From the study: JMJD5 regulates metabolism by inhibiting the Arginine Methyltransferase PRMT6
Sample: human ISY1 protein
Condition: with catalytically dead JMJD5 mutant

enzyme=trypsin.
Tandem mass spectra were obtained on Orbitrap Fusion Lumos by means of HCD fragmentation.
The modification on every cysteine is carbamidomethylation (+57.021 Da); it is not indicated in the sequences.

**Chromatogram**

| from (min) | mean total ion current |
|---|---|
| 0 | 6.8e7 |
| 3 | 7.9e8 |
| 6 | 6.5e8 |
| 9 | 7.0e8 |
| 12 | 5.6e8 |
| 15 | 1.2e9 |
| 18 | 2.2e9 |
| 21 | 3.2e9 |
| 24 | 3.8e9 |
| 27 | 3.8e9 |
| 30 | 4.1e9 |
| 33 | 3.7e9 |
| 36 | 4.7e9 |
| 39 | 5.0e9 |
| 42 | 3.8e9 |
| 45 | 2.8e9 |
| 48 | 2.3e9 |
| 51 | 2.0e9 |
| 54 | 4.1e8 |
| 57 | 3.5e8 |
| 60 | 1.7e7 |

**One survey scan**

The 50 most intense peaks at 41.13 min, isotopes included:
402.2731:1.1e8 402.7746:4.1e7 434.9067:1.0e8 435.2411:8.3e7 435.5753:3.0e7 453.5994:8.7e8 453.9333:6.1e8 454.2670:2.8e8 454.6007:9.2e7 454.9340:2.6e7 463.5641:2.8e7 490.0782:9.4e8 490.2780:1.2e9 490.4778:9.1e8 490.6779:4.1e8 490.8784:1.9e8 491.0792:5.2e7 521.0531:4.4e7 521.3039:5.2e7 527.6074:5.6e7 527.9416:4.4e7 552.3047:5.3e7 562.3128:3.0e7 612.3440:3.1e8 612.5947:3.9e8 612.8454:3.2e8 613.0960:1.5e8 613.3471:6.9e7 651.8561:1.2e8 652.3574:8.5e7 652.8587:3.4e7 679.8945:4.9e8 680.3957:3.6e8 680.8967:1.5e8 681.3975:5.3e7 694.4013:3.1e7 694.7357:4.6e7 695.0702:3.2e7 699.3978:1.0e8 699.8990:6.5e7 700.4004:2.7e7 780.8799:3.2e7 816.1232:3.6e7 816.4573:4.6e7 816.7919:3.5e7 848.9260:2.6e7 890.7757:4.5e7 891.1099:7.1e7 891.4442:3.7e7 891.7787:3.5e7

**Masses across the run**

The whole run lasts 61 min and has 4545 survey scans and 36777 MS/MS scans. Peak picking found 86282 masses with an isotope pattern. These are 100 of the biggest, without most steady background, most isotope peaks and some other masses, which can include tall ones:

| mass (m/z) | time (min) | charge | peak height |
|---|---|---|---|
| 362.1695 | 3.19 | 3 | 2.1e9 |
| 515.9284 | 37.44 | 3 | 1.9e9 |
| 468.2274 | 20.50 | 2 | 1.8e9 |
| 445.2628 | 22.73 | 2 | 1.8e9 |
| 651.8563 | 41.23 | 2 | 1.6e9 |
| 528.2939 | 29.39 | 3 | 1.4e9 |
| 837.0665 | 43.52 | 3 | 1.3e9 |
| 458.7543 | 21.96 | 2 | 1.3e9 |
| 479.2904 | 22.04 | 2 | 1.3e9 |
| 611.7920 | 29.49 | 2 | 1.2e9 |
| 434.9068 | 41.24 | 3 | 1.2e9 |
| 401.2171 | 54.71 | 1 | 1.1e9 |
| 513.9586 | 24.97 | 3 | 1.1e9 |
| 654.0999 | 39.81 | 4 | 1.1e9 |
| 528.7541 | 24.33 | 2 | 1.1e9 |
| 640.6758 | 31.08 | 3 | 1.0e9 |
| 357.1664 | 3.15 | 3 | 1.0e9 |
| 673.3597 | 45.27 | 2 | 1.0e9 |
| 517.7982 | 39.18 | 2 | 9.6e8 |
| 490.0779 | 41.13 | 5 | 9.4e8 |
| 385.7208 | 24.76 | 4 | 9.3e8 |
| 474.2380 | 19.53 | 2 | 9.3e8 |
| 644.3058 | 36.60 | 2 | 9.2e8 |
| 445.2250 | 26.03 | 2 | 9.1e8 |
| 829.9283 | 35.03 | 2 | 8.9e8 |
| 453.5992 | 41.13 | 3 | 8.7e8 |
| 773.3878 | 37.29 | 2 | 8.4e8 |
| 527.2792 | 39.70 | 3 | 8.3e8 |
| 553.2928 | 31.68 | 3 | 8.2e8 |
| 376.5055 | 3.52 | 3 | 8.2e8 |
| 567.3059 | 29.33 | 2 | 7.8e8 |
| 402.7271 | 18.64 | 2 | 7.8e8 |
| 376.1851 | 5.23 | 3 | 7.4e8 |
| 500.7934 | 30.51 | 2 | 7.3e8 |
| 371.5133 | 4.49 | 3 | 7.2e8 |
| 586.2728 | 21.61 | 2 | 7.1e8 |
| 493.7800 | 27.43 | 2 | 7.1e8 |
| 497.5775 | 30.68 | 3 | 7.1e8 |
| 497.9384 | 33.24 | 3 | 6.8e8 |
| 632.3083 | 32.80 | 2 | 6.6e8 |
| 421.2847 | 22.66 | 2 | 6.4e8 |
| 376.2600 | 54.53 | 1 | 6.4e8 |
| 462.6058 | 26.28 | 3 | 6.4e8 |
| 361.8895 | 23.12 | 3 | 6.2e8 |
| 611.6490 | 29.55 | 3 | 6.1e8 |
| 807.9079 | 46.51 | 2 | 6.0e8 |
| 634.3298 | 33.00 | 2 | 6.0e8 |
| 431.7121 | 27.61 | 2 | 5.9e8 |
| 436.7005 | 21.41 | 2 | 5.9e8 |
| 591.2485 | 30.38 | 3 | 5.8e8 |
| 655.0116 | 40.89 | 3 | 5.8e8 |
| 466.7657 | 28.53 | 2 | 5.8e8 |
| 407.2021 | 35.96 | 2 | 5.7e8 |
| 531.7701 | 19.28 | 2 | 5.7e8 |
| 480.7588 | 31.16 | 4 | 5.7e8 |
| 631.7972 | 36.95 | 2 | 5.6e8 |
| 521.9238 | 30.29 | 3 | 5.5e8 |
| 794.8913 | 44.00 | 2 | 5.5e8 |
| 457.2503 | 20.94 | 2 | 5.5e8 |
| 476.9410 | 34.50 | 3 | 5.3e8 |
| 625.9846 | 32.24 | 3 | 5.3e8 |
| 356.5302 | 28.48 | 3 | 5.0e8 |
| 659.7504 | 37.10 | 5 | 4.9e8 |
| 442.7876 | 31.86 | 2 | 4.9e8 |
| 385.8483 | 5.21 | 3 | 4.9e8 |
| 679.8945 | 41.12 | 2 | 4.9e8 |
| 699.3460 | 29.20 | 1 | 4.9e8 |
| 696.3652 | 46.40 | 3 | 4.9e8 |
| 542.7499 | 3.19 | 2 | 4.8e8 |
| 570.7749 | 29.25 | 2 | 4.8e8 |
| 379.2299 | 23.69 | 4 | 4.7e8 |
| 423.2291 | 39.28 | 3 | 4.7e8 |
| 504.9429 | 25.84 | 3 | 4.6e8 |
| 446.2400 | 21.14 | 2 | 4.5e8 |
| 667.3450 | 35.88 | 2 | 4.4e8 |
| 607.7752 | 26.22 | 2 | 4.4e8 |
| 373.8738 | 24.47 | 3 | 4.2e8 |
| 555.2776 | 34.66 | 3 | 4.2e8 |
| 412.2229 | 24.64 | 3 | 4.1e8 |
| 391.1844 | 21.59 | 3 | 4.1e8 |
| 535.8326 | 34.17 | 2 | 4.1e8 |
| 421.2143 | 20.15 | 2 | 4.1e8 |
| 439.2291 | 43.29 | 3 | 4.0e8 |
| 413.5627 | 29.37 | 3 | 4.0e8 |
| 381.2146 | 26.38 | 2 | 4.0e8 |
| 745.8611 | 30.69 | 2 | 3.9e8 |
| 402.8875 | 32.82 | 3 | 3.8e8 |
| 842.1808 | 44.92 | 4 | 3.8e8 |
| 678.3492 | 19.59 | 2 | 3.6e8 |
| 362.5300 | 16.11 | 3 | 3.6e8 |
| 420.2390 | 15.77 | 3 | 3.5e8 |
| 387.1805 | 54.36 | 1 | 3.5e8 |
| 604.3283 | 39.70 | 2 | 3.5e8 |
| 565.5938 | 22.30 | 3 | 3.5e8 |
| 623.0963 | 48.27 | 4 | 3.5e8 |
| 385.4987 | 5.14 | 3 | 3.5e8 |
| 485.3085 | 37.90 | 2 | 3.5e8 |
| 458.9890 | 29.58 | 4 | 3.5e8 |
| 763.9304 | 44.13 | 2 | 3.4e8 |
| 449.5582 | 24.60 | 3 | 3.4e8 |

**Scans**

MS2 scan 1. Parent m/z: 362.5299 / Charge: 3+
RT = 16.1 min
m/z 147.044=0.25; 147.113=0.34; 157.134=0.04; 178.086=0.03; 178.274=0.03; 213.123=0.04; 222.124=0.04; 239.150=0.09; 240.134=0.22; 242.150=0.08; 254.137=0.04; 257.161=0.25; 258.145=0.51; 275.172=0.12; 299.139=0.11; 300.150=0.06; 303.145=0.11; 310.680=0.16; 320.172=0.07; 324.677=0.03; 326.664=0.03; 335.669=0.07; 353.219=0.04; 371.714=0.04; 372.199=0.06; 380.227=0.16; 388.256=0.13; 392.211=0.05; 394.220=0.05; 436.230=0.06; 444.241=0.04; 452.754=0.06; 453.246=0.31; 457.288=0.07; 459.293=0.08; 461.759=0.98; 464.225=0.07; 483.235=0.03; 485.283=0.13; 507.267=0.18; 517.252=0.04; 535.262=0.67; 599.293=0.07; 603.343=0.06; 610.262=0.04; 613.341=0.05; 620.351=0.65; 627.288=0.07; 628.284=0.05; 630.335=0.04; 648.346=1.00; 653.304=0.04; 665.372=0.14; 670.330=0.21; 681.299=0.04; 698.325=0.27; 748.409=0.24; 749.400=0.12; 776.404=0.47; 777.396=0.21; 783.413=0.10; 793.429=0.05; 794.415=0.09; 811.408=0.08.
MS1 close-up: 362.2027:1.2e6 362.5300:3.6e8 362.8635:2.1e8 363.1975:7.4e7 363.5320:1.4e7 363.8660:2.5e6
What it could be:
  YYRGSALQK [0.99]
Marked peaks:
* 147.113 = y1
* 257.161 = y2-H2O
* 258.145 = y2-NH3
* 275.172 = y2
* 299.139 = a2
* 371.714 = y7-NH3²⁺
* 372.199 = internal-RGSA
* 380.227 = y7²⁺
* 388.256 = y3
* 452.754 = y8-H2O²⁺
* 453.246 = y8-NH3²⁺
* 459.293 = y4
* 461.759 = y8²⁺
* 464.225 = internal-YRGS
* 483.235 = b3
* 599.293 = a5
* 603.343 = y6
* 610.262 = b5-NH3
* 627.288 = b5
* 670.330 = a6
* 681.299 = b6-NH3
* 698.325 = b6
* 783.413 = a7
* 811.408 = b7

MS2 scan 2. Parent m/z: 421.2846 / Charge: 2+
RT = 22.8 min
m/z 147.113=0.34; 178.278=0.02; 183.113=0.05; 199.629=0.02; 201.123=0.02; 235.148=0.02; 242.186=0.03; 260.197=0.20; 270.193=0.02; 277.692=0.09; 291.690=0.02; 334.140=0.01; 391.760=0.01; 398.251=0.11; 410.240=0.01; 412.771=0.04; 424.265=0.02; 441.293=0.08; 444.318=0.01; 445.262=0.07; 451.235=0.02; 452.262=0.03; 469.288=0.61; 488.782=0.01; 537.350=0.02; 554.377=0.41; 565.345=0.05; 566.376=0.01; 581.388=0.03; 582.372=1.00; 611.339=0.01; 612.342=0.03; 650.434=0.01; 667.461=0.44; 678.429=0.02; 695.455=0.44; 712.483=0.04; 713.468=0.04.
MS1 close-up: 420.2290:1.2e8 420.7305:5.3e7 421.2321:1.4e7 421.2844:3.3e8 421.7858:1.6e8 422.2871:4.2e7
What it could be:
  RLQAIIK [0.50]
  RIQALLK [0.50]
Marked peaks (first sequence):
* 147.113 = y1
* 235.148 = b4²⁺
* 242.186 = y2-H2O
* 260.197 = y2
* 270.193 = b2
* 291.690 = b5²⁺
* 398.251 = b3
* 412.771 = p-NH3²⁺
* 441.293 = a4
* 444.318 = y4
* 452.262 = b4-NH3
* 469.288 = b4
* 554.377 = a5
* 565.345 = b5-NH3
* 582.372 = b5
* 667.461 = a6
* 678.429 = b6-NH3
* 695.455 = b6

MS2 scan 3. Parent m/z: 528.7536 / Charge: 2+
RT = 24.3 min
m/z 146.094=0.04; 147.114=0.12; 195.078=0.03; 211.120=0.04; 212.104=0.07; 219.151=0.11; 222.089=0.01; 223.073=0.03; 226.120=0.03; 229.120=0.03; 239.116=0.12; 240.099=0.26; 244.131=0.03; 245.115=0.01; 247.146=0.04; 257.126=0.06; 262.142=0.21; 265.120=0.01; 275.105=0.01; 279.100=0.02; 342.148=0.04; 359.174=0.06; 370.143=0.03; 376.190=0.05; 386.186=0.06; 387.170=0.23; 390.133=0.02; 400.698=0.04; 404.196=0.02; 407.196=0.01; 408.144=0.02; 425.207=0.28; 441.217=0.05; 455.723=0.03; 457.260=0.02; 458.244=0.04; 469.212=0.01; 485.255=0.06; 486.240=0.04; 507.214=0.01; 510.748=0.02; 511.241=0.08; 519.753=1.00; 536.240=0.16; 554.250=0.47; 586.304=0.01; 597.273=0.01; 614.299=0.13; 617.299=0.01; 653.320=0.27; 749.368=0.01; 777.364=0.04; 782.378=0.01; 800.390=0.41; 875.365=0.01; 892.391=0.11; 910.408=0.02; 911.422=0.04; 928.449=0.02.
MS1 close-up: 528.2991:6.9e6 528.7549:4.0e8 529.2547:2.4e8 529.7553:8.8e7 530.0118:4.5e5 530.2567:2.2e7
What it could be:
  QQFVEYDK [0.99]
Marked peaks:
* 147.114 = y1
* 219.151 = internal-FV-CO
* 229.120 = internal-VE
* 239.116 = b2-H2O
* 240.099 = b2-NH3
* 244.131 = y2-H2O
* 245.115 = y2-NH3
* 247.146 = internal-FV
* 257.126 = b2
* 262.142 = y2
* 279.100 = internal-YD
* 376.190 = internal-FVE
* 386.186 = b3-H2O
* 387.170 = b3-NH3
* 390.133 = internal-EYD-H2O
* 400.698 = y6²⁺
* 404.196 = b3
* 407.196 = y3-H2O
* 408.144 = internal-EYD
* 425.207 = y3
* 455.723 = y7-H2O²⁺
* 485.255 = b4-H2O
* 486.240 = b4-NH3
* 507.214 = internal-VEYD
* 519.753 = p-H2O²⁺
* 536.240 = y4-H2O
* 554.250 = y4
* 614.299 = b5-H2O
* 653.320 = y5
* 777.364 = b6-H2O
* 782.378 = y6-H2O
* 800.390 = y6
* 892.391 = b7-H2O
* 910.408 = b7
* 911.422 = y7-NH3
* 928.449 = y7

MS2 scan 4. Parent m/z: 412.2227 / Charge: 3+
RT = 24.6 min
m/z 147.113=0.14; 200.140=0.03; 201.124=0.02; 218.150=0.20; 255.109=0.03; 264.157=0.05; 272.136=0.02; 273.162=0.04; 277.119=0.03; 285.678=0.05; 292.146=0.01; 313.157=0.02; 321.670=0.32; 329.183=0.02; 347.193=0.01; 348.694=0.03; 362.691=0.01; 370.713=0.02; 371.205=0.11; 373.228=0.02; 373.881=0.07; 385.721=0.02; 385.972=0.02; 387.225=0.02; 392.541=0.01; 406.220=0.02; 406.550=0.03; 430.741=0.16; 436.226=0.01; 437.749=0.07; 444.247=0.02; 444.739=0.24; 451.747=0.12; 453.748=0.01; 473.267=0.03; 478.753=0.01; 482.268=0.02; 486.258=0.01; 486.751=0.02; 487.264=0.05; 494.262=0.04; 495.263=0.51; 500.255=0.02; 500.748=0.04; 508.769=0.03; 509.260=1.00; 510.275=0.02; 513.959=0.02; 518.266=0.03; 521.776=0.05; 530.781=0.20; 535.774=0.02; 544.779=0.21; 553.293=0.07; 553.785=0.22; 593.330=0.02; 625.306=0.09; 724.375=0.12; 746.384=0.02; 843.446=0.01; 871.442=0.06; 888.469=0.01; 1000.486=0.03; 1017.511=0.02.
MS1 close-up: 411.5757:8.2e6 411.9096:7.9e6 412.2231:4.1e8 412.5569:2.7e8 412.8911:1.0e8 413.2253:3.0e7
What it could be:
  DRVRDVFEAK [0.99]
Marked peaks:
* 147.113 = y1
* 200.140 = y2-H2O
* 201.124 = y2-NH3
* 218.150 = y2
* 255.109 = b2-NH3
* 264.157 = b4²⁺
* 272.136 = b2
* 277.119 = internal-FE
* 313.157 = b5-NH3²⁺
* 321.670 = b5²⁺
* 329.183 = y3-H2O
* 347.193 = y3
* 362.691 = b6-NH3²⁺
* 371.205 = b3
* 373.881 = y9³⁺
* 406.220 = p-H2O³⁺
* 406.550 = p-NH3³⁺
* 436.226 = b7-NH3²⁺
* 444.739 = b7²⁺
* 482.268 = y8²⁺
* 494.262 = y4
* 500.255 = b8-H2O²⁺
* 500.748 = b8-NH3²⁺
* 509.260 = b8²⁺
* 510.275 = b4-NH3
* 535.774 = b9-H2O²⁺
* 544.779 = b9²⁺
* 593.330 = y5
* 625.306 = b5-NH3
* 724.375 = b6-NH3
* 871.442 = b7-NH3
* 888.469 = b7
* 1000.486 = b8-NH3
* 1017.511 = b8

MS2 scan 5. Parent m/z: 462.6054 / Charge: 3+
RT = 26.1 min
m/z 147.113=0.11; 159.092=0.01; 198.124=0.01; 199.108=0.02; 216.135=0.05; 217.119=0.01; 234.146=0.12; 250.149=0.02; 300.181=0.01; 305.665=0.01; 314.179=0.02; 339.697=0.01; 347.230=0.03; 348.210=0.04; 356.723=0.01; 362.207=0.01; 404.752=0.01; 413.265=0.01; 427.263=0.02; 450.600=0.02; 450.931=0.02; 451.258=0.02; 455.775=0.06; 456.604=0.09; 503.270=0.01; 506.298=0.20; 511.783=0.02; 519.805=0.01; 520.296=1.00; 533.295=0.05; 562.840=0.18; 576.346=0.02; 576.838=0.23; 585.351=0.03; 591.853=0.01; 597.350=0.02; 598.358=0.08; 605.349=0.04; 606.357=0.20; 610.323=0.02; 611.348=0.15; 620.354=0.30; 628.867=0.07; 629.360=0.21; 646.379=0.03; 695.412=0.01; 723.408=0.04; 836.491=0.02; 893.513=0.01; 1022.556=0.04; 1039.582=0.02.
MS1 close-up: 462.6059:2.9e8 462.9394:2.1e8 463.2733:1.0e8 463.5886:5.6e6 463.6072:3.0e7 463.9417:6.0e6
What it could be:
  WRRQIIGEISK [0.99]
Marked peaks:
* 147.113 = y1
* 159.092 = imm. W
* 216.135 = y2-H2O
* 217.119 = y2-NH3
* 234.146 = y2
* 250.149 = b3²⁺
* 305.665 = b4-NH3²⁺
* 314.179 = b4²⁺
* 347.230 = y3
* 362.207 = b5-NH3²⁺
* 427.263 = b6²⁺
* 455.775 = b7²⁺
* 456.604 = p-H2O³⁺
* 511.783 = b8-NH3²⁺
* 520.296 = b8²⁺
* 533.295 = y5
* 576.838 = b9²⁺
* 591.853 = y10-NH3²⁺
* 610.323 = b4-NH3
* 611.348 = b10-H2O²⁺
* 620.354 = b10²⁺
* 646.379 = y6
* 723.408 = b5-NH3
* 836.491 = b6-NH3
* 893.513 = b7-NH3
* 1022.556 = b8-NH3
* 1039.582 = b8

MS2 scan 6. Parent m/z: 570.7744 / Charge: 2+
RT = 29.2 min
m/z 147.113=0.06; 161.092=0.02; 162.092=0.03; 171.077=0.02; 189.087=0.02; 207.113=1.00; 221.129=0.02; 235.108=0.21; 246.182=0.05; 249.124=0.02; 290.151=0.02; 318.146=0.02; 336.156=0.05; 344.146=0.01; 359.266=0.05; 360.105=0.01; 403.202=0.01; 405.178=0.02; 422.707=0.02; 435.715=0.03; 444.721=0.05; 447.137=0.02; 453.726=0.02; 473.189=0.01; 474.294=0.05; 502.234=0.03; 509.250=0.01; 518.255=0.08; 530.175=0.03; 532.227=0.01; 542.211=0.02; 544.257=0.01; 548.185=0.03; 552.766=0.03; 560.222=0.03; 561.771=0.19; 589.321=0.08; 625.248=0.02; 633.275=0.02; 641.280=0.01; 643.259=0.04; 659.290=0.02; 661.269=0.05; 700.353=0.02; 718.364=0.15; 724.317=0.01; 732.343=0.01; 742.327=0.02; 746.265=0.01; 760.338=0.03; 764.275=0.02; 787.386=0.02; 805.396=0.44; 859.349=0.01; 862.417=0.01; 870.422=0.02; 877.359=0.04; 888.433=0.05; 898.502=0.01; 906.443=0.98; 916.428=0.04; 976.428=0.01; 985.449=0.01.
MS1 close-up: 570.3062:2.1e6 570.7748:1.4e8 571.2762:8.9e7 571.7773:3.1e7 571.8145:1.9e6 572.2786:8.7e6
What it could be:
  SFTSEDDLVK [0.99]
Marked peaks:
* 147.113 = y1
* 161.092 = internal-TS-CO
* 171.077 = internal-TS-H2O
* 189.087 = internal-TS
* 207.113 = a2
* 221.129 = internal-FT-CO
* 235.108 = b2
* 246.182 = y2
* 249.124 = internal-FT
* 318.146 = b3-H2O
* 336.156 = b3
* 344.146 = internal-DDL
* 359.266 = y3
* 360.105 = internal-EDD
* 403.202 = y7²⁺
* 405.178 = b4-H2O
* 444.721 = y8-H2O²⁺
* 447.137 = internal-SEDD
* 453.726 = y8²⁺
* 473.189 = internal-EDDL
* 474.294 = y4
* 518.255 = y9-H2O²⁺
* 561.771 = p-H2O²⁺
* 589.321 = y5
* 700.353 = y6-H2O
* 718.364 = y6
* 764.275 = b7-H2O
* 787.386 = y7-H2O
* 805.396 = y7
* 877.359 = b8-H2O
* 888.433 = y8-H2O
* 906.443 = y8
* 976.428 = b9-H2O

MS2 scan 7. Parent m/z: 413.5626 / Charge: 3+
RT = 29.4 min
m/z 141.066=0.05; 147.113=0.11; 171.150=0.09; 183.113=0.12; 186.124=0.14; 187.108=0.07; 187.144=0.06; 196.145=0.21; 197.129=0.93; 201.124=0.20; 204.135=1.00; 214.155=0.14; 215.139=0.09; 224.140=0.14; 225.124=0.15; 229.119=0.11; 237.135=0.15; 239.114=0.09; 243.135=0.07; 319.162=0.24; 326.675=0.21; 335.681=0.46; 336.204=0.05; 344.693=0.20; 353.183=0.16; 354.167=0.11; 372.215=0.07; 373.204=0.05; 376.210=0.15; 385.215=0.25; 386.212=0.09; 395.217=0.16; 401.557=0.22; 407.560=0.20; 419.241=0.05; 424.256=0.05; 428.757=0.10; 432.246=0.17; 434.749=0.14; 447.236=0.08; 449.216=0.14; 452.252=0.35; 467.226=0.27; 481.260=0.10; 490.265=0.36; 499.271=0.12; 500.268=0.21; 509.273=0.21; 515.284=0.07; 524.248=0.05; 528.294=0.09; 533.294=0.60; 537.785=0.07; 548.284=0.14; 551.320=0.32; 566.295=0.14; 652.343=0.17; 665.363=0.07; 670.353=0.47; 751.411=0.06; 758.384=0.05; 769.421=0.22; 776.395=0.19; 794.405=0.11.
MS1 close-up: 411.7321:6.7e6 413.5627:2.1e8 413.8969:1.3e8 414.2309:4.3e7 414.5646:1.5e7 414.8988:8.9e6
What it could be:
  QLEVVHTLDGK [0.99]
Marked peaks:
* 147.113 = y1
* 186.124 = y2-H2O
* 187.108 = y2-NH3
* 187.144 = internal-TL-CO
* 197.129 = internal-TL-H2O
* 201.124 = internal-EV-CO
* 204.135 = y2
* 214.155 = a2
* 215.139 = internal-TL
* 224.140 = b2-H2O
* 225.124 = b2-NH3
* 229.119 = internal-EV
* 237.135 = internal-VH
* 239.114 = internal-HT
* 243.135 = internal-LE
* 319.162 = y3
* 326.675 = y6-H2O²⁺
* 335.681 = y6²⁺
* 336.204 = internal-VVH
* 344.693 = b6-H2O²⁺
* 353.183 = b3-H2O
* 354.167 = b3-NH3
* 376.210 = y7-H2O²⁺
* 385.215 = y7²⁺
* 395.217 = b7-H2O²⁺
* 407.560 = p-H2O³⁺
* 432.246 = y4
* 434.749 = y8²⁺
* 452.252 = b4-H2O
* 467.226 = internal-HTLD
* 490.265 = y9-H2O²⁺
* 499.271 = y9²⁺
* 509.273 = b9-H2O²⁺
* 515.284 = y5-H2O
* 533.294 = y5
* 537.785 = b10-H2O²⁺
* 551.320 = b5-H2O
* 652.343 = y6-H2O
* 670.353 = y6
* 751.411 = y7-H2O
* 769.421 = y7

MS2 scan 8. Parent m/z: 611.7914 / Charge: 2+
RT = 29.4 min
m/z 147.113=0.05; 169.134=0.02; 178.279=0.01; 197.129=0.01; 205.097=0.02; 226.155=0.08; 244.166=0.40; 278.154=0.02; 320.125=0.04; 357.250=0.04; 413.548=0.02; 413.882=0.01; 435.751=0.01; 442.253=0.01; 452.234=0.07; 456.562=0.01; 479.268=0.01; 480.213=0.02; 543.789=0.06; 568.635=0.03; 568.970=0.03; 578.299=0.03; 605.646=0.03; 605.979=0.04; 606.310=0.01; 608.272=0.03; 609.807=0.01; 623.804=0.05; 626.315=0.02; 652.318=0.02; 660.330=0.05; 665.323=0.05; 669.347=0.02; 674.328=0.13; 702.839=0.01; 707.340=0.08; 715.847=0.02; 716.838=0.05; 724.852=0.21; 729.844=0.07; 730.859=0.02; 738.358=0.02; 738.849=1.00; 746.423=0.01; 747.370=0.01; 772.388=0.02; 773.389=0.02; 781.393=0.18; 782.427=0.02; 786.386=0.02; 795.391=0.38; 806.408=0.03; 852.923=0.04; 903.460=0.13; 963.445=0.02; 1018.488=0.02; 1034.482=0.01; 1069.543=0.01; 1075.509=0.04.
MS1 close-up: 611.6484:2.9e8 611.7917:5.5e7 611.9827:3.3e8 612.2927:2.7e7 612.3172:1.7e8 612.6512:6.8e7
What it could be:
  FGDPVVQSDMK [0.90]
Marked peaks:
* 147.113 = y1
* 205.097 = b2
* 278.154 = y2
* 320.125 = b3
* 452.234 = y8²⁺
* 480.213 = y4
* 608.272 = y5
* 707.340 = y6
* 806.408 = y7
* 903.460 = y8
* 1018.488 = y9
* 1075.509 = y10
Likely interfering peptide: ERRPFLASECTELPK (3+), giving y2 244.166, y3 357.250, b3 442.253, y6 747.370, y8 963.445, y9 1034.482

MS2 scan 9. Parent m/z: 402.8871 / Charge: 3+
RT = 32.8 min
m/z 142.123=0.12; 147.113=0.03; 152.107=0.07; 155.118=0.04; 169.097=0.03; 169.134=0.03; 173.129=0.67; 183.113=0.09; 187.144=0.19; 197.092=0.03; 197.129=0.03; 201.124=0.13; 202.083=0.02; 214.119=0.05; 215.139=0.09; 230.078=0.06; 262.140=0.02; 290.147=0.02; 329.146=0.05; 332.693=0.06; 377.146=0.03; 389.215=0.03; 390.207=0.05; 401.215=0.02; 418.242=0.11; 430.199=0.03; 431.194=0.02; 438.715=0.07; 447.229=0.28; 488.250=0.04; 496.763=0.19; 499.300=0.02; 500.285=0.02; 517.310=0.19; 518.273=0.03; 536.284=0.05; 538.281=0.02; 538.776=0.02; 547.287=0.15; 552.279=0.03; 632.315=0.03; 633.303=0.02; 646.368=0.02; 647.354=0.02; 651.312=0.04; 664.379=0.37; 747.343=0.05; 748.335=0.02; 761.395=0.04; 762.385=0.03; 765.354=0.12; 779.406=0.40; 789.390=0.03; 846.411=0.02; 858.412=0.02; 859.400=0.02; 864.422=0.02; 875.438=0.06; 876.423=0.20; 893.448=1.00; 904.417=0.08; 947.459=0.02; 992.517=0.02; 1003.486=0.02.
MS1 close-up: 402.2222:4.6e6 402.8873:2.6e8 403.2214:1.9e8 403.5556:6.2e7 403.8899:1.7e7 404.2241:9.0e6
What it could be:
  LTVNDFVRDK [0.99]
Marked peaks:
* 147.113 = y1
* 173.129 = internal-TV-CO
* 183.113 = internal-TV-H2O
* 187.144 = a2
* 197.129 = b2-H2O
* 201.124 = internal-TV
* 202.083 = internal-ND-CO
* 214.119 = internal-VN
* 215.139 = b2
* 230.078 = internal-ND
* 262.140 = y2
* 329.146 = internal-VND
* 332.693 = y5²⁺
* 377.146 = internal-NDF
* 390.207 = y6²⁺
* 401.215 = y3-NH3
* 418.242 = y3
* 438.715 = y7-NH3²⁺
* 447.229 = y7²⁺
* 488.250 = y8-NH3²⁺
* 496.763 = y8²⁺
* 499.300 = y4-H2O
* 500.285 = y4-NH3
* 517.310 = y4
* 518.273 = internal-DFVR
* 538.281 = y9-H2O²⁺
* 538.776 = y9-NH3²⁺
* 547.287 = y9²⁺
* 646.368 = y5-H2O
* 647.354 = y5-NH3
* 664.379 = y5
* 761.395 = y6-H2O
* 762.385 = y6-NH3
* 779.406 = y6
* 875.438 = y7-H2O
* 876.423 = y7-NH3
* 893.448 = y7
* 992.517 = y8

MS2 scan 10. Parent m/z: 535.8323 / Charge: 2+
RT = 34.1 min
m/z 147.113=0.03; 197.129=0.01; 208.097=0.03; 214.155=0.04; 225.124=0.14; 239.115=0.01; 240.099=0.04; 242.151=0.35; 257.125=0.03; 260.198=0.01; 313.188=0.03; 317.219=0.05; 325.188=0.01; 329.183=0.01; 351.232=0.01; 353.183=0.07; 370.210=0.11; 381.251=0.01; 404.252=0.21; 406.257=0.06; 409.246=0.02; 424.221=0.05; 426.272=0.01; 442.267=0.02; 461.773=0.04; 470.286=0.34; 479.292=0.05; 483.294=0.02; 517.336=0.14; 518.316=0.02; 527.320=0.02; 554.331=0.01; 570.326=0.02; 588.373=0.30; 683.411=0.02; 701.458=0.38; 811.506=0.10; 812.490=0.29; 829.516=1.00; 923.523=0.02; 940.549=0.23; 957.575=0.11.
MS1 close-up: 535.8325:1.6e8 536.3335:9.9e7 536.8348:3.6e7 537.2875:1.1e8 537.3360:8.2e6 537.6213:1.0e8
What it could be:
  IQQLAISGLK [0.99]
Marked peaks:
* 147.113 = y1
* 214.155 = a2
* 225.124 = b2-NH3
* 242.151 = b2
* 257.125 = internal-QQ
* 260.198 = y2
* 313.188 = internal-QLA
* 317.219 = y3
* 329.183 = internal-AISG
* 351.232 = y7²⁺
* 353.183 = b3-NH3
* 370.210 = b3
* 404.252 = y4
* 406.257 = y8-H2O²⁺
* 426.272 = internal-QLAI
* 470.286 = y9-H2O²⁺
* 479.292 = y9²⁺
* 483.294 = b4
* 517.336 = y5
* 527.320 = p-NH3²⁺
* 554.331 = b5
* 588.373 = y6
* 701.458 = y7
* 811.506 = y8-H2O
* 812.490 = y8-NH3
* 829.516 = y8
* 940.549 = y9-NH3
* 957.575 = y9

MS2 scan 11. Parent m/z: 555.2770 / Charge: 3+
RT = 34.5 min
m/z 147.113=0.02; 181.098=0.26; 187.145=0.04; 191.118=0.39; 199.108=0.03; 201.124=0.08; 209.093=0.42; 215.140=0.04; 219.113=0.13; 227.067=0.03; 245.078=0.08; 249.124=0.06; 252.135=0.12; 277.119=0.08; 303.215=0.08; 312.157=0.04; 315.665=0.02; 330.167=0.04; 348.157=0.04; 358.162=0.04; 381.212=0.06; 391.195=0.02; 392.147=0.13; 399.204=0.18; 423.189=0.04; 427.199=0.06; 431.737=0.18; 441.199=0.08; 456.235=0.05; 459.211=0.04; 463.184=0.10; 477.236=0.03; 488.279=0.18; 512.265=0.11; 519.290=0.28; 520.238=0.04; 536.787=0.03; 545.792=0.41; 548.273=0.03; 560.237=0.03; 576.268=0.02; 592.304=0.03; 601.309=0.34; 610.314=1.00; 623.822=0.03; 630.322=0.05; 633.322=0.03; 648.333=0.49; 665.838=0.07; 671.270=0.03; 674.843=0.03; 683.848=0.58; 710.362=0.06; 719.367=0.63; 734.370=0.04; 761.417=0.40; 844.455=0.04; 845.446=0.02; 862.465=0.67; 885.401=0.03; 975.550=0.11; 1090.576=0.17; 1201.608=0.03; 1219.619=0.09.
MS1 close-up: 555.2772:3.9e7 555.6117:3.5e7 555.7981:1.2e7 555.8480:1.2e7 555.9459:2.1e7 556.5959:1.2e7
What it could be:
  EPAFEDITLESERK [0.99]
Marked peaks:
* 147.113 = y1
* 187.145 = internal-IT-CO
* 191.118 = internal-AF-CO
* 199.108 = a2
* 209.093 = b2-H2O
* 215.140 = internal-IT
* 219.113 = internal-AF
* 227.067 = internal-ED-H2O
* 245.078 = internal-ED
* 249.124 = internal-FE-CO
* 277.119 = internal-FE
* 303.215 = y2
* 312.157 = internal-DIT-H2O
* 315.665 = y5-H2O²⁺
* 330.167 = internal-DIT
* 348.157 = internal-AFE
* 358.162 = internal-EDI
* 381.212 = y6²⁺
* 392.147 = internal-FED
* 427.199 = b4-H2O
* 431.737 = y7²⁺
* 456.235 = y11³⁺
* 459.211 = internal-EDIT
* 463.184 = internal-AFED
* 488.279 = y8²⁺
* 512.265 = y13³⁺
* 519.290 = y4
* 536.787 = y9-H2O²⁺
* 545.792 = y9²⁺
* 560.237 = internal-PAFED
* 601.309 = y10-H2O²⁺
* 610.314 = y10²⁺
* 630.322 = y5-H2O
* 648.333 = y5
* 671.270 = b6-H2O
* 674.843 = y11-H2O²⁺
* 683.848 = y11²⁺
* 710.362 = y12-H2O²⁺
* 719.367 = y12²⁺
* 761.417 = y6
* 844.455 = y7-H2O
* 845.446 = y7-NH3
* 862.465 = y7
* 885.401 = b8-H2O
* 975.550 = y8
* 1090.576 = y9
* 1201.608 = y10-H2O
* 1219.619 = y10

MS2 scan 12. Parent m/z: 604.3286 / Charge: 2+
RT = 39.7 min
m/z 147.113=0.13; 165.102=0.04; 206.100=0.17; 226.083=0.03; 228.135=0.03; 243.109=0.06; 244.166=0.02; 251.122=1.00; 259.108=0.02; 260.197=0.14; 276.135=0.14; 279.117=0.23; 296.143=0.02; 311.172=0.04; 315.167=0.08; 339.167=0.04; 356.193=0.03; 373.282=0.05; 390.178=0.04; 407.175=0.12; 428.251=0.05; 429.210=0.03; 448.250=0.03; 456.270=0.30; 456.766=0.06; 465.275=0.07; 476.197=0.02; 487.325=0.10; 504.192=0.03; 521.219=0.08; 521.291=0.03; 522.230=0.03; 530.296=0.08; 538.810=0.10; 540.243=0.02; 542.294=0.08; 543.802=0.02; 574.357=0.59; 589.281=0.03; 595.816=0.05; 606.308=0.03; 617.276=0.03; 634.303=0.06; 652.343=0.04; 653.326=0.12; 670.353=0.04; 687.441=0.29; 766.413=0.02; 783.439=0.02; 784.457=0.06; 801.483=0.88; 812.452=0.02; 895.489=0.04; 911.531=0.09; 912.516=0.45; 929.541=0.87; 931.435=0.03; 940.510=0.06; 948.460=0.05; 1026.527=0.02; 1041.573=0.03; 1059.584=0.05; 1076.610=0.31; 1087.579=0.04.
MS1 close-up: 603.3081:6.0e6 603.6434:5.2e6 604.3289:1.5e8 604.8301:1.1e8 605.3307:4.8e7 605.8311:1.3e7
What it could be:
  MFQNISNIIK [0.99]
Marked peaks:
* 147.113 = y1
* 228.135 = internal-NI
* 243.109 = internal-QN
* 251.122 = a2
* 260.197 = y2
* 276.135 = internal-FQ
* 279.117 = b2
* 315.167 = internal-NIS
* 356.193 = internal-QNI
* 373.282 = y3
* 390.178 = internal-FQN
* 407.175 = b3
* 428.251 = internal-ISNI
* 429.210 = internal-NISN
* 456.270 = y8-H2O²⁺
* 456.766 = y8-NH3²⁺
* 465.275 = y8²⁺
* 487.325 = y4
* 504.192 = b4-NH3
* 521.219 = b4
* 530.296 = y9-NH3²⁺
* 538.810 = y9²⁺
* 574.357 = y5
* 595.816 = p-NH3²⁺
* 606.308 = a5
* 617.276 = b5-NH3
* 634.303 = b5
* 687.441 = y6
* 784.457 = y7-NH3
* 801.483 = y7
* 911.531 = y8-H2O
* 912.516 = y8-NH3
* 929.541 = y8
* 931.435 = b8-NH3
* 948.460 = b8
* 1059.584 = y9-NH3
* 1076.610 = y9

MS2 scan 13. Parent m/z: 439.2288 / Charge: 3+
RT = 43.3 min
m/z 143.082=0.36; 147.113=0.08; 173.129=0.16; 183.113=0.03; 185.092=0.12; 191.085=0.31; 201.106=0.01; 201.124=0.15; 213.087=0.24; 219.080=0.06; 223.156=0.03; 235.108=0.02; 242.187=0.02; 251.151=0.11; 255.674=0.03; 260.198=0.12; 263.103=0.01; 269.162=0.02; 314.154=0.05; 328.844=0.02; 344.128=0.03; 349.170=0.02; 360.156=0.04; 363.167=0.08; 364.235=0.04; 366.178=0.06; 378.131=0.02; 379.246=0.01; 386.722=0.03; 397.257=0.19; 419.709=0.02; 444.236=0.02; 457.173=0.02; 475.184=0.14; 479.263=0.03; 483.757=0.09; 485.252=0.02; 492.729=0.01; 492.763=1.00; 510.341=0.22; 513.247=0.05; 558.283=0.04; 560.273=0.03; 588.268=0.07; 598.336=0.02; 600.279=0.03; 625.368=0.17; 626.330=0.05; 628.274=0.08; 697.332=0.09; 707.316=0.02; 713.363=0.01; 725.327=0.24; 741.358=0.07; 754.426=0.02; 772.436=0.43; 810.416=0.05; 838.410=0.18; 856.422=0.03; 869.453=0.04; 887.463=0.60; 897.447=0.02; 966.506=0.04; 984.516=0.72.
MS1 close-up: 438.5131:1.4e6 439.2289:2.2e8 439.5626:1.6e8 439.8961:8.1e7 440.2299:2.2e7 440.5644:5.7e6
What it could be:
  ISMPDFDLHLK [0.99]
Marked peaks:
* 147.113 = y1
* 173.129 = a2
* 183.113 = b2-H2O
* 185.092 = internal-PD-CO
* 191.085 = internal-SM-CO
* 201.124 = b2
* 213.087 = internal-PD
* 219.080 = internal-SM
* 223.156 = internal-LH-CO
* 235.108 = internal-DF-CO
* 242.187 = y2-H2O
* 251.151 = internal-LH
* 255.674 = y4²⁺
* 260.198 = y2
* 263.103 = internal-DF
* 314.154 = b3-H2O
* 328.844 = y8³⁺
* 344.128 = internal-MPD
* 360.156 = internal-PDF
* 364.235 = internal-LHL
* 366.178 = internal-DLH
* 378.131 = internal-DFD
* 379.246 = y3-H2O
* 386.722 = y6²⁺
* 397.257 = y3
* 444.236 = y7²⁺
* 475.184 = internal-PDFD
* 479.263 = internal-DLHL
* 483.757 = y8-H2O²⁺
* 492.763 = y8²⁺
* 510.341 = y4
* 513.247 = internal-FDLH
* 558.283 = y9²⁺
* 588.268 = internal-PDFDL
* 625.368 = y5
* 725.327 = internal-PDFDLH
* 754.426 = y6-H2O
* 772.436 = y6
* 869.453 = y7-H2O
* 887.463 = y7
* 966.506 = y8-H2O
* 984.516 = y8

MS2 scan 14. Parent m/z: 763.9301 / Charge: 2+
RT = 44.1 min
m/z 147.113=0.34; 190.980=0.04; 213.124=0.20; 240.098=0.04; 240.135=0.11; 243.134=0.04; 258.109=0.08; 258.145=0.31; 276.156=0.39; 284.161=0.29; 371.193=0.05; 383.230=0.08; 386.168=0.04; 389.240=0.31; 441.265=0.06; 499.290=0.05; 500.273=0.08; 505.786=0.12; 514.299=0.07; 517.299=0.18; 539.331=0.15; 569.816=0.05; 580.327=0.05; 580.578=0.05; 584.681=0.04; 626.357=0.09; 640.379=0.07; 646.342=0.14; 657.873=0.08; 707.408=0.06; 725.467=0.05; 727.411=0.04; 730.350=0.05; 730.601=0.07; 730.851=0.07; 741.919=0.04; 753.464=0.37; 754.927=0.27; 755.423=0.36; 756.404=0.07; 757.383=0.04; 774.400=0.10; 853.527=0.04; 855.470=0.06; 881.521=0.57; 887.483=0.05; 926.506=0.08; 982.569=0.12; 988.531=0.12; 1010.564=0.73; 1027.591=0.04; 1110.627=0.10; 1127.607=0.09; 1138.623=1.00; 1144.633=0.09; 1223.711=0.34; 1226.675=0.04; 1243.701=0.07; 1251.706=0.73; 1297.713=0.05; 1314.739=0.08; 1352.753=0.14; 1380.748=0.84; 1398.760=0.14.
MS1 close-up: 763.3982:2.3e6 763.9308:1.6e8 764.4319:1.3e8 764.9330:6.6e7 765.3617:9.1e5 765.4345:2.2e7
What it could be:
  [Acetyl]-AVAVRTLQEQLEK [0.99]
Marked peaks:
* 147.113 = y1
* 213.124 = b2
* 240.098 = internal-QE-H2O
* 243.134 = internal-LE
* 258.109 = internal-QE
* 258.145 = y2-H2O
* 276.156 = y2
* 284.161 = b3
* 371.193 = internal-LQE
* 383.230 = b4
* 386.168 = internal-QEQ
* 389.240 = y3
* 441.265 = b8²⁺
* 499.290 = y4-H2O
* 500.273 = y4-NH3
* 505.786 = b9²⁺
* 517.299 = y4
* 539.331 = b5
* 569.816 = b10²⁺
* 626.357 = b11²⁺
* 640.379 = b6
* 646.342 = y5
* 657.873 = y11²⁺
* 707.408 = y12²⁺
* 725.467 = a7
* 753.464 = b7
* 754.927 = p-H2O²⁺
* 755.423 = p-NH3²⁺
* 774.400 = y6
* 853.527 = a8
* 881.521 = b8
* 887.483 = y7
* 982.569 = a9
* 988.531 = y8
* 1010.564 = b9
* 1110.627 = a10
* 1127.607 = y9-NH3
* 1138.623 = b10
* 1144.633 = y9
* 1223.711 = a11
* 1226.675 = y10-NH3
* 1243.701 = y10
* 1251.706 = b11
* 1297.713 = y11-NH3
* 1314.739 = y11
* 1352.753 = a12
* 1380.748 = b12

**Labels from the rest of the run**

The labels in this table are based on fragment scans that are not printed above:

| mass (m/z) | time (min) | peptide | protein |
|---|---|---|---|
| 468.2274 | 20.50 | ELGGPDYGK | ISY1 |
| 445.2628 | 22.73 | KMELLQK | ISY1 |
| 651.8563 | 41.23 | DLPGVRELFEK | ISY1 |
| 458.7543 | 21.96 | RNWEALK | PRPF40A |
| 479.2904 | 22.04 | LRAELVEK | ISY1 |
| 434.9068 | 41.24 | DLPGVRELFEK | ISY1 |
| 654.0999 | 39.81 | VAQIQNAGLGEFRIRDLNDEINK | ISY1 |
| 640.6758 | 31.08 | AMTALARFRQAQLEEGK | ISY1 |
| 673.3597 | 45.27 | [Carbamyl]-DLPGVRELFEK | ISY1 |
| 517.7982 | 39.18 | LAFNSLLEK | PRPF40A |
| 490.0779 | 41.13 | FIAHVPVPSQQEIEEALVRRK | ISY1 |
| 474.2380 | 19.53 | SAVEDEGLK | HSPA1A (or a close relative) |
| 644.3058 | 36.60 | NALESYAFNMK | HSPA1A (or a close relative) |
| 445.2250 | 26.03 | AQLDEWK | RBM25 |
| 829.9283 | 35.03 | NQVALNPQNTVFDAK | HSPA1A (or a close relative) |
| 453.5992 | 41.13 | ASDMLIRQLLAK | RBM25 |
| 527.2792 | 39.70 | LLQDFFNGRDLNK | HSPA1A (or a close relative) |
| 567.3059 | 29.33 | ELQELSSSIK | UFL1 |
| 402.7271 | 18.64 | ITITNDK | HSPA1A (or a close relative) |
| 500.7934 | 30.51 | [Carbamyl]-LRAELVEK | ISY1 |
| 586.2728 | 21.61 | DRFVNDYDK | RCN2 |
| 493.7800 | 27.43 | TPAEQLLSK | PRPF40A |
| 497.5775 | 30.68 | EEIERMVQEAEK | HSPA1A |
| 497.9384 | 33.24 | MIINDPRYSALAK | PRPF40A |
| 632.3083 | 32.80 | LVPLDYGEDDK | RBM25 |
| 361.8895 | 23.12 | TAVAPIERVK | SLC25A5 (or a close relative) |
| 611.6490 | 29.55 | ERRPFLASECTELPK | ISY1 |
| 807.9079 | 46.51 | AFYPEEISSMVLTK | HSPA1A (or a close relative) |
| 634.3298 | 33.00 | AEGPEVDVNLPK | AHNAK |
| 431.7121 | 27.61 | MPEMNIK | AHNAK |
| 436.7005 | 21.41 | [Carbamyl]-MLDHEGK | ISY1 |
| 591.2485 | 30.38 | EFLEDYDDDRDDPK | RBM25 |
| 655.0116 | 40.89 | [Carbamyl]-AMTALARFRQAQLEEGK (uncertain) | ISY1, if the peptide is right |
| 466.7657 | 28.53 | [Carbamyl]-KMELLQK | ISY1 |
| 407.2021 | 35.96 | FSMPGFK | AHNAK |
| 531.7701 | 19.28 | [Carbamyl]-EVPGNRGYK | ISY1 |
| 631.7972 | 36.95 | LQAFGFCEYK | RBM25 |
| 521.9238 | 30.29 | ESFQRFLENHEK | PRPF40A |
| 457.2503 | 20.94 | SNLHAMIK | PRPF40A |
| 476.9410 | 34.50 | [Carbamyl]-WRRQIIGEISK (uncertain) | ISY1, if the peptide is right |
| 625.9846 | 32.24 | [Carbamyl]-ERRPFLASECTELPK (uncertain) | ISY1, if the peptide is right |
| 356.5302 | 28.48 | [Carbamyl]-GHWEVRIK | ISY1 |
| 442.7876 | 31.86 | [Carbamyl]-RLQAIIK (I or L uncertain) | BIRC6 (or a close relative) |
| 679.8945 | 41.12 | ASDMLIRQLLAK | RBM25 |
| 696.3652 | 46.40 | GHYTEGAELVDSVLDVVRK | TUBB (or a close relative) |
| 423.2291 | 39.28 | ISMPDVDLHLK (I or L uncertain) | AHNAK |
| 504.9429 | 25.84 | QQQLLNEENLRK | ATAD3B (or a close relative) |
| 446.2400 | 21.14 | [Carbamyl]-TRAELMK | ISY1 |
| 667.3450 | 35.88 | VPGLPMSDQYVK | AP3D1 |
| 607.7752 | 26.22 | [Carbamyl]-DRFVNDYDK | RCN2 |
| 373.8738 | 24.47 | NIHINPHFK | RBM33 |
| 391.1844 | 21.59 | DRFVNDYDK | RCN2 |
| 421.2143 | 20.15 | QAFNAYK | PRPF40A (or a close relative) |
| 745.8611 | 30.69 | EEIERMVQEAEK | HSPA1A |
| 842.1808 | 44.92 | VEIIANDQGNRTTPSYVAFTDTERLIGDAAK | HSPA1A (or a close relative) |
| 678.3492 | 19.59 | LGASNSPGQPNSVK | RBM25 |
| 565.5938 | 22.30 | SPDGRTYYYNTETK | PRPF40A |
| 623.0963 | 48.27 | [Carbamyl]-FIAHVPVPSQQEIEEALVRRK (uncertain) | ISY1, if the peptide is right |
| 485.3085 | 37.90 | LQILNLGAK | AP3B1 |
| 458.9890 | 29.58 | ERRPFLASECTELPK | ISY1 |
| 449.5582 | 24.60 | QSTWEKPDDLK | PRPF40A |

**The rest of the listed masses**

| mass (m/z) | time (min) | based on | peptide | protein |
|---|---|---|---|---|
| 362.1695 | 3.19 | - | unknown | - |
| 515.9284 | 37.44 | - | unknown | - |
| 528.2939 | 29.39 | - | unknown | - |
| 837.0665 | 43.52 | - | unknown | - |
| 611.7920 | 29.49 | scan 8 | FGDPVVQSDMK | HSPA1A |
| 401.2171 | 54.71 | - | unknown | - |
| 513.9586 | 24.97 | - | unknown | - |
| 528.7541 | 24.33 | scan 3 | QQFVEYDK | RCN2 |
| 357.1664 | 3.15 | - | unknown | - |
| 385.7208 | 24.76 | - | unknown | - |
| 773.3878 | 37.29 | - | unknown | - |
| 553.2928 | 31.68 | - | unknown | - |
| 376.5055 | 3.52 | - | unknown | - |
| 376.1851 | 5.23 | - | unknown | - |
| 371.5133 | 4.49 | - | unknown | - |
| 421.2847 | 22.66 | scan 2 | RLQAIIK (I or L uncertain) | BIRC6 (or a close relative) |
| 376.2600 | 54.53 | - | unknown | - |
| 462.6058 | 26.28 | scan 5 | WRRQIIGEISK | ISY1 |
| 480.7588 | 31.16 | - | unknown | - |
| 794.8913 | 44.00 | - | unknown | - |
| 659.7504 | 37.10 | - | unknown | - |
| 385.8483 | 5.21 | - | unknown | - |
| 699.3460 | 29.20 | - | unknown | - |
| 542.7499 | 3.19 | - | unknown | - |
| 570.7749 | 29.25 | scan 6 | SFTSEDDLVK | AP3B1 |
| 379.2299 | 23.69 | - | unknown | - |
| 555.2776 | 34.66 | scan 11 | EPAFEDITLESERK | PRPF40A |
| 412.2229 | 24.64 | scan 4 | DRVRDVFEAK | IMPDH2 |
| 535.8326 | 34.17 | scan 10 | IQQLAISGLK | AP3M1 (or a close relative) |
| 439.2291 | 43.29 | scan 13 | ISMPDFDLHLK | AHNAK |
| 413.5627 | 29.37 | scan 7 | QLEVVHTLDGK | UFL1 |
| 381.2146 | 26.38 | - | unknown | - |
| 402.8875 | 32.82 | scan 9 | LTVNDFVRDK | SLC25A13 (or a close relative) |
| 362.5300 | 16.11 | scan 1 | YYRGSALQK | RBM25 |
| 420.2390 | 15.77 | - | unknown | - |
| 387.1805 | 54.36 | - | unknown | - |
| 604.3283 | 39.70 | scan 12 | MFQNISNIIK | GPRASP2 |
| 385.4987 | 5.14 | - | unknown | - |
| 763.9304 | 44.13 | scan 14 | [Acetyl]-AVAVRTLQEQLEK | PNN |

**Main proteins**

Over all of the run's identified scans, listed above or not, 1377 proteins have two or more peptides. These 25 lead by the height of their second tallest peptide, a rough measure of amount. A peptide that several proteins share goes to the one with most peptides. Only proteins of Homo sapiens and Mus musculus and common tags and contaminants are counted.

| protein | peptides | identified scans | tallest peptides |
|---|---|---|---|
| Pre-mRNA-splicing factor ISY1 homolog (ISY1, Q9ULR0) | 24 | 326 | 1.8e9 1.8e9 1.6e9 |
| Pre-mRNA-processing factor 40 homolog A (PRPF40A, O75400) | 44 | 181 | 1.3e9 9.6e8 7.1e8 |
| Heat shock 70 kDa protein 1A (HSPA1A, P0DMV8) | 39 | 316 | 1.2e9 9.3e8 9.2e8 |
| RNA-binding protein 25 (RBM25, P49756) | 47 | 216 | 9.1e8 8.7e8 6.6e8 |
| Reticulocalbin-2 (RCN2, Q14257) | 12 | 119 | 1.1e9 7.1e8 2.8e8 |
| Neuroblast differentiation-associated protein AHNAK (AHNAK, Q09666) | 301 | 456 | 6.0e8 5.9e8 5.7e8 |
| ADP/ATP translocase 2 (SLC25A5, P05141) | 19 | 115 | 6.2e8 5.5e8 3.8e8 |
| E3 UFM1-protein ligase 1 (UFL1, O94874) | 31 | 82 | 7.8e8 4.0e8 2.3e8 |
| AP-3 complex subunit beta-1 (AP3B1, O00203) | 38 | 120 | 4.8e8 3.5e8 3.3e8 |
| RNA-binding protein 33 (RBM33, Q96EV2) | 24 | 55 | 4.2e8 3.3e8 2.1e8 |
| Electrogenic aspartate/glutamate antiporter SLC25A13, mitochondrial (SLC25A13, Q9UJS0) | 21 | 48 | 3.8e8 3.1e8 2.1e8 |
| ATPase family AAA domain-containing protein 3B (ATAD3B, Q5T9A4) | 19 | 44 | 4.6e8 3.0e8 2.4e8 |
| AP-3 complex subunit delta-1 (AP3D1, O14617) | 43 | 110 | 4.4e8 2.9e8 2.9e8 |
| Tubulin alpha-1B chain (TUBA1B, P68363) (or a close relative) | 13 | 64 | 3.0e8 2.9e8 2.5e8 |
| Tubulin beta chain (TUBB, P07437) | 11 | 44 | 4.9e8 2.8e8 2.7e8 |
| 26S proteasome non-ATPase regulatory subunit 6 (PSMD6, Q15008) | 15 | 32 | 2.7e8 2.6e8 2.0e8 |
| AP-3 complex subunit mu-1 (AP3M1, Q9Y2T2) | 16 | 52 | 4.1e8 2.5e8 2.3e8 |
| Cyclin-dependent kinase 13 (CDK13, Q14004) | 55 | 125 | 2.8e8 2.4e8 1.9e8 |
| GTPase-activating protein and VPS9 domain-containing protein 1 (GAPVD1, Q14C86) | 34 | 68 | 2.4e8 2.4e8 1.7e8 |
| Eukaryotic translation initiation factor 4B (EIF4B, P23588) | 21 | 60 | 2.4e8 2.4e8 2.2e8 |
| Casein kinase I isoform epsilon (CSNK1E, P49674) | 16 | 56 | 2.5e8 2.4e8 1.1e8 |
| Enhancer of rudimentary homolog (ERH, P84090) | 4 | 8 | 3.4e8 2.4e8 8.1e7 |
| Afadin (AFDN, P55196) | 51 | 118 | 2.5e8 2.3e8 2.2e8 |
| Trinucleotide repeat-containing gene 6B protein (TNRC6B, Q9UPQ9) | 56 | 105 | 2.9e8 2.2e8 1.9e8 |
| Arginyl-tRNA--protein transferase 1 (ATE1, O95260) | 24 | 58 | 3.9e8 2.2e8 1.9e8 |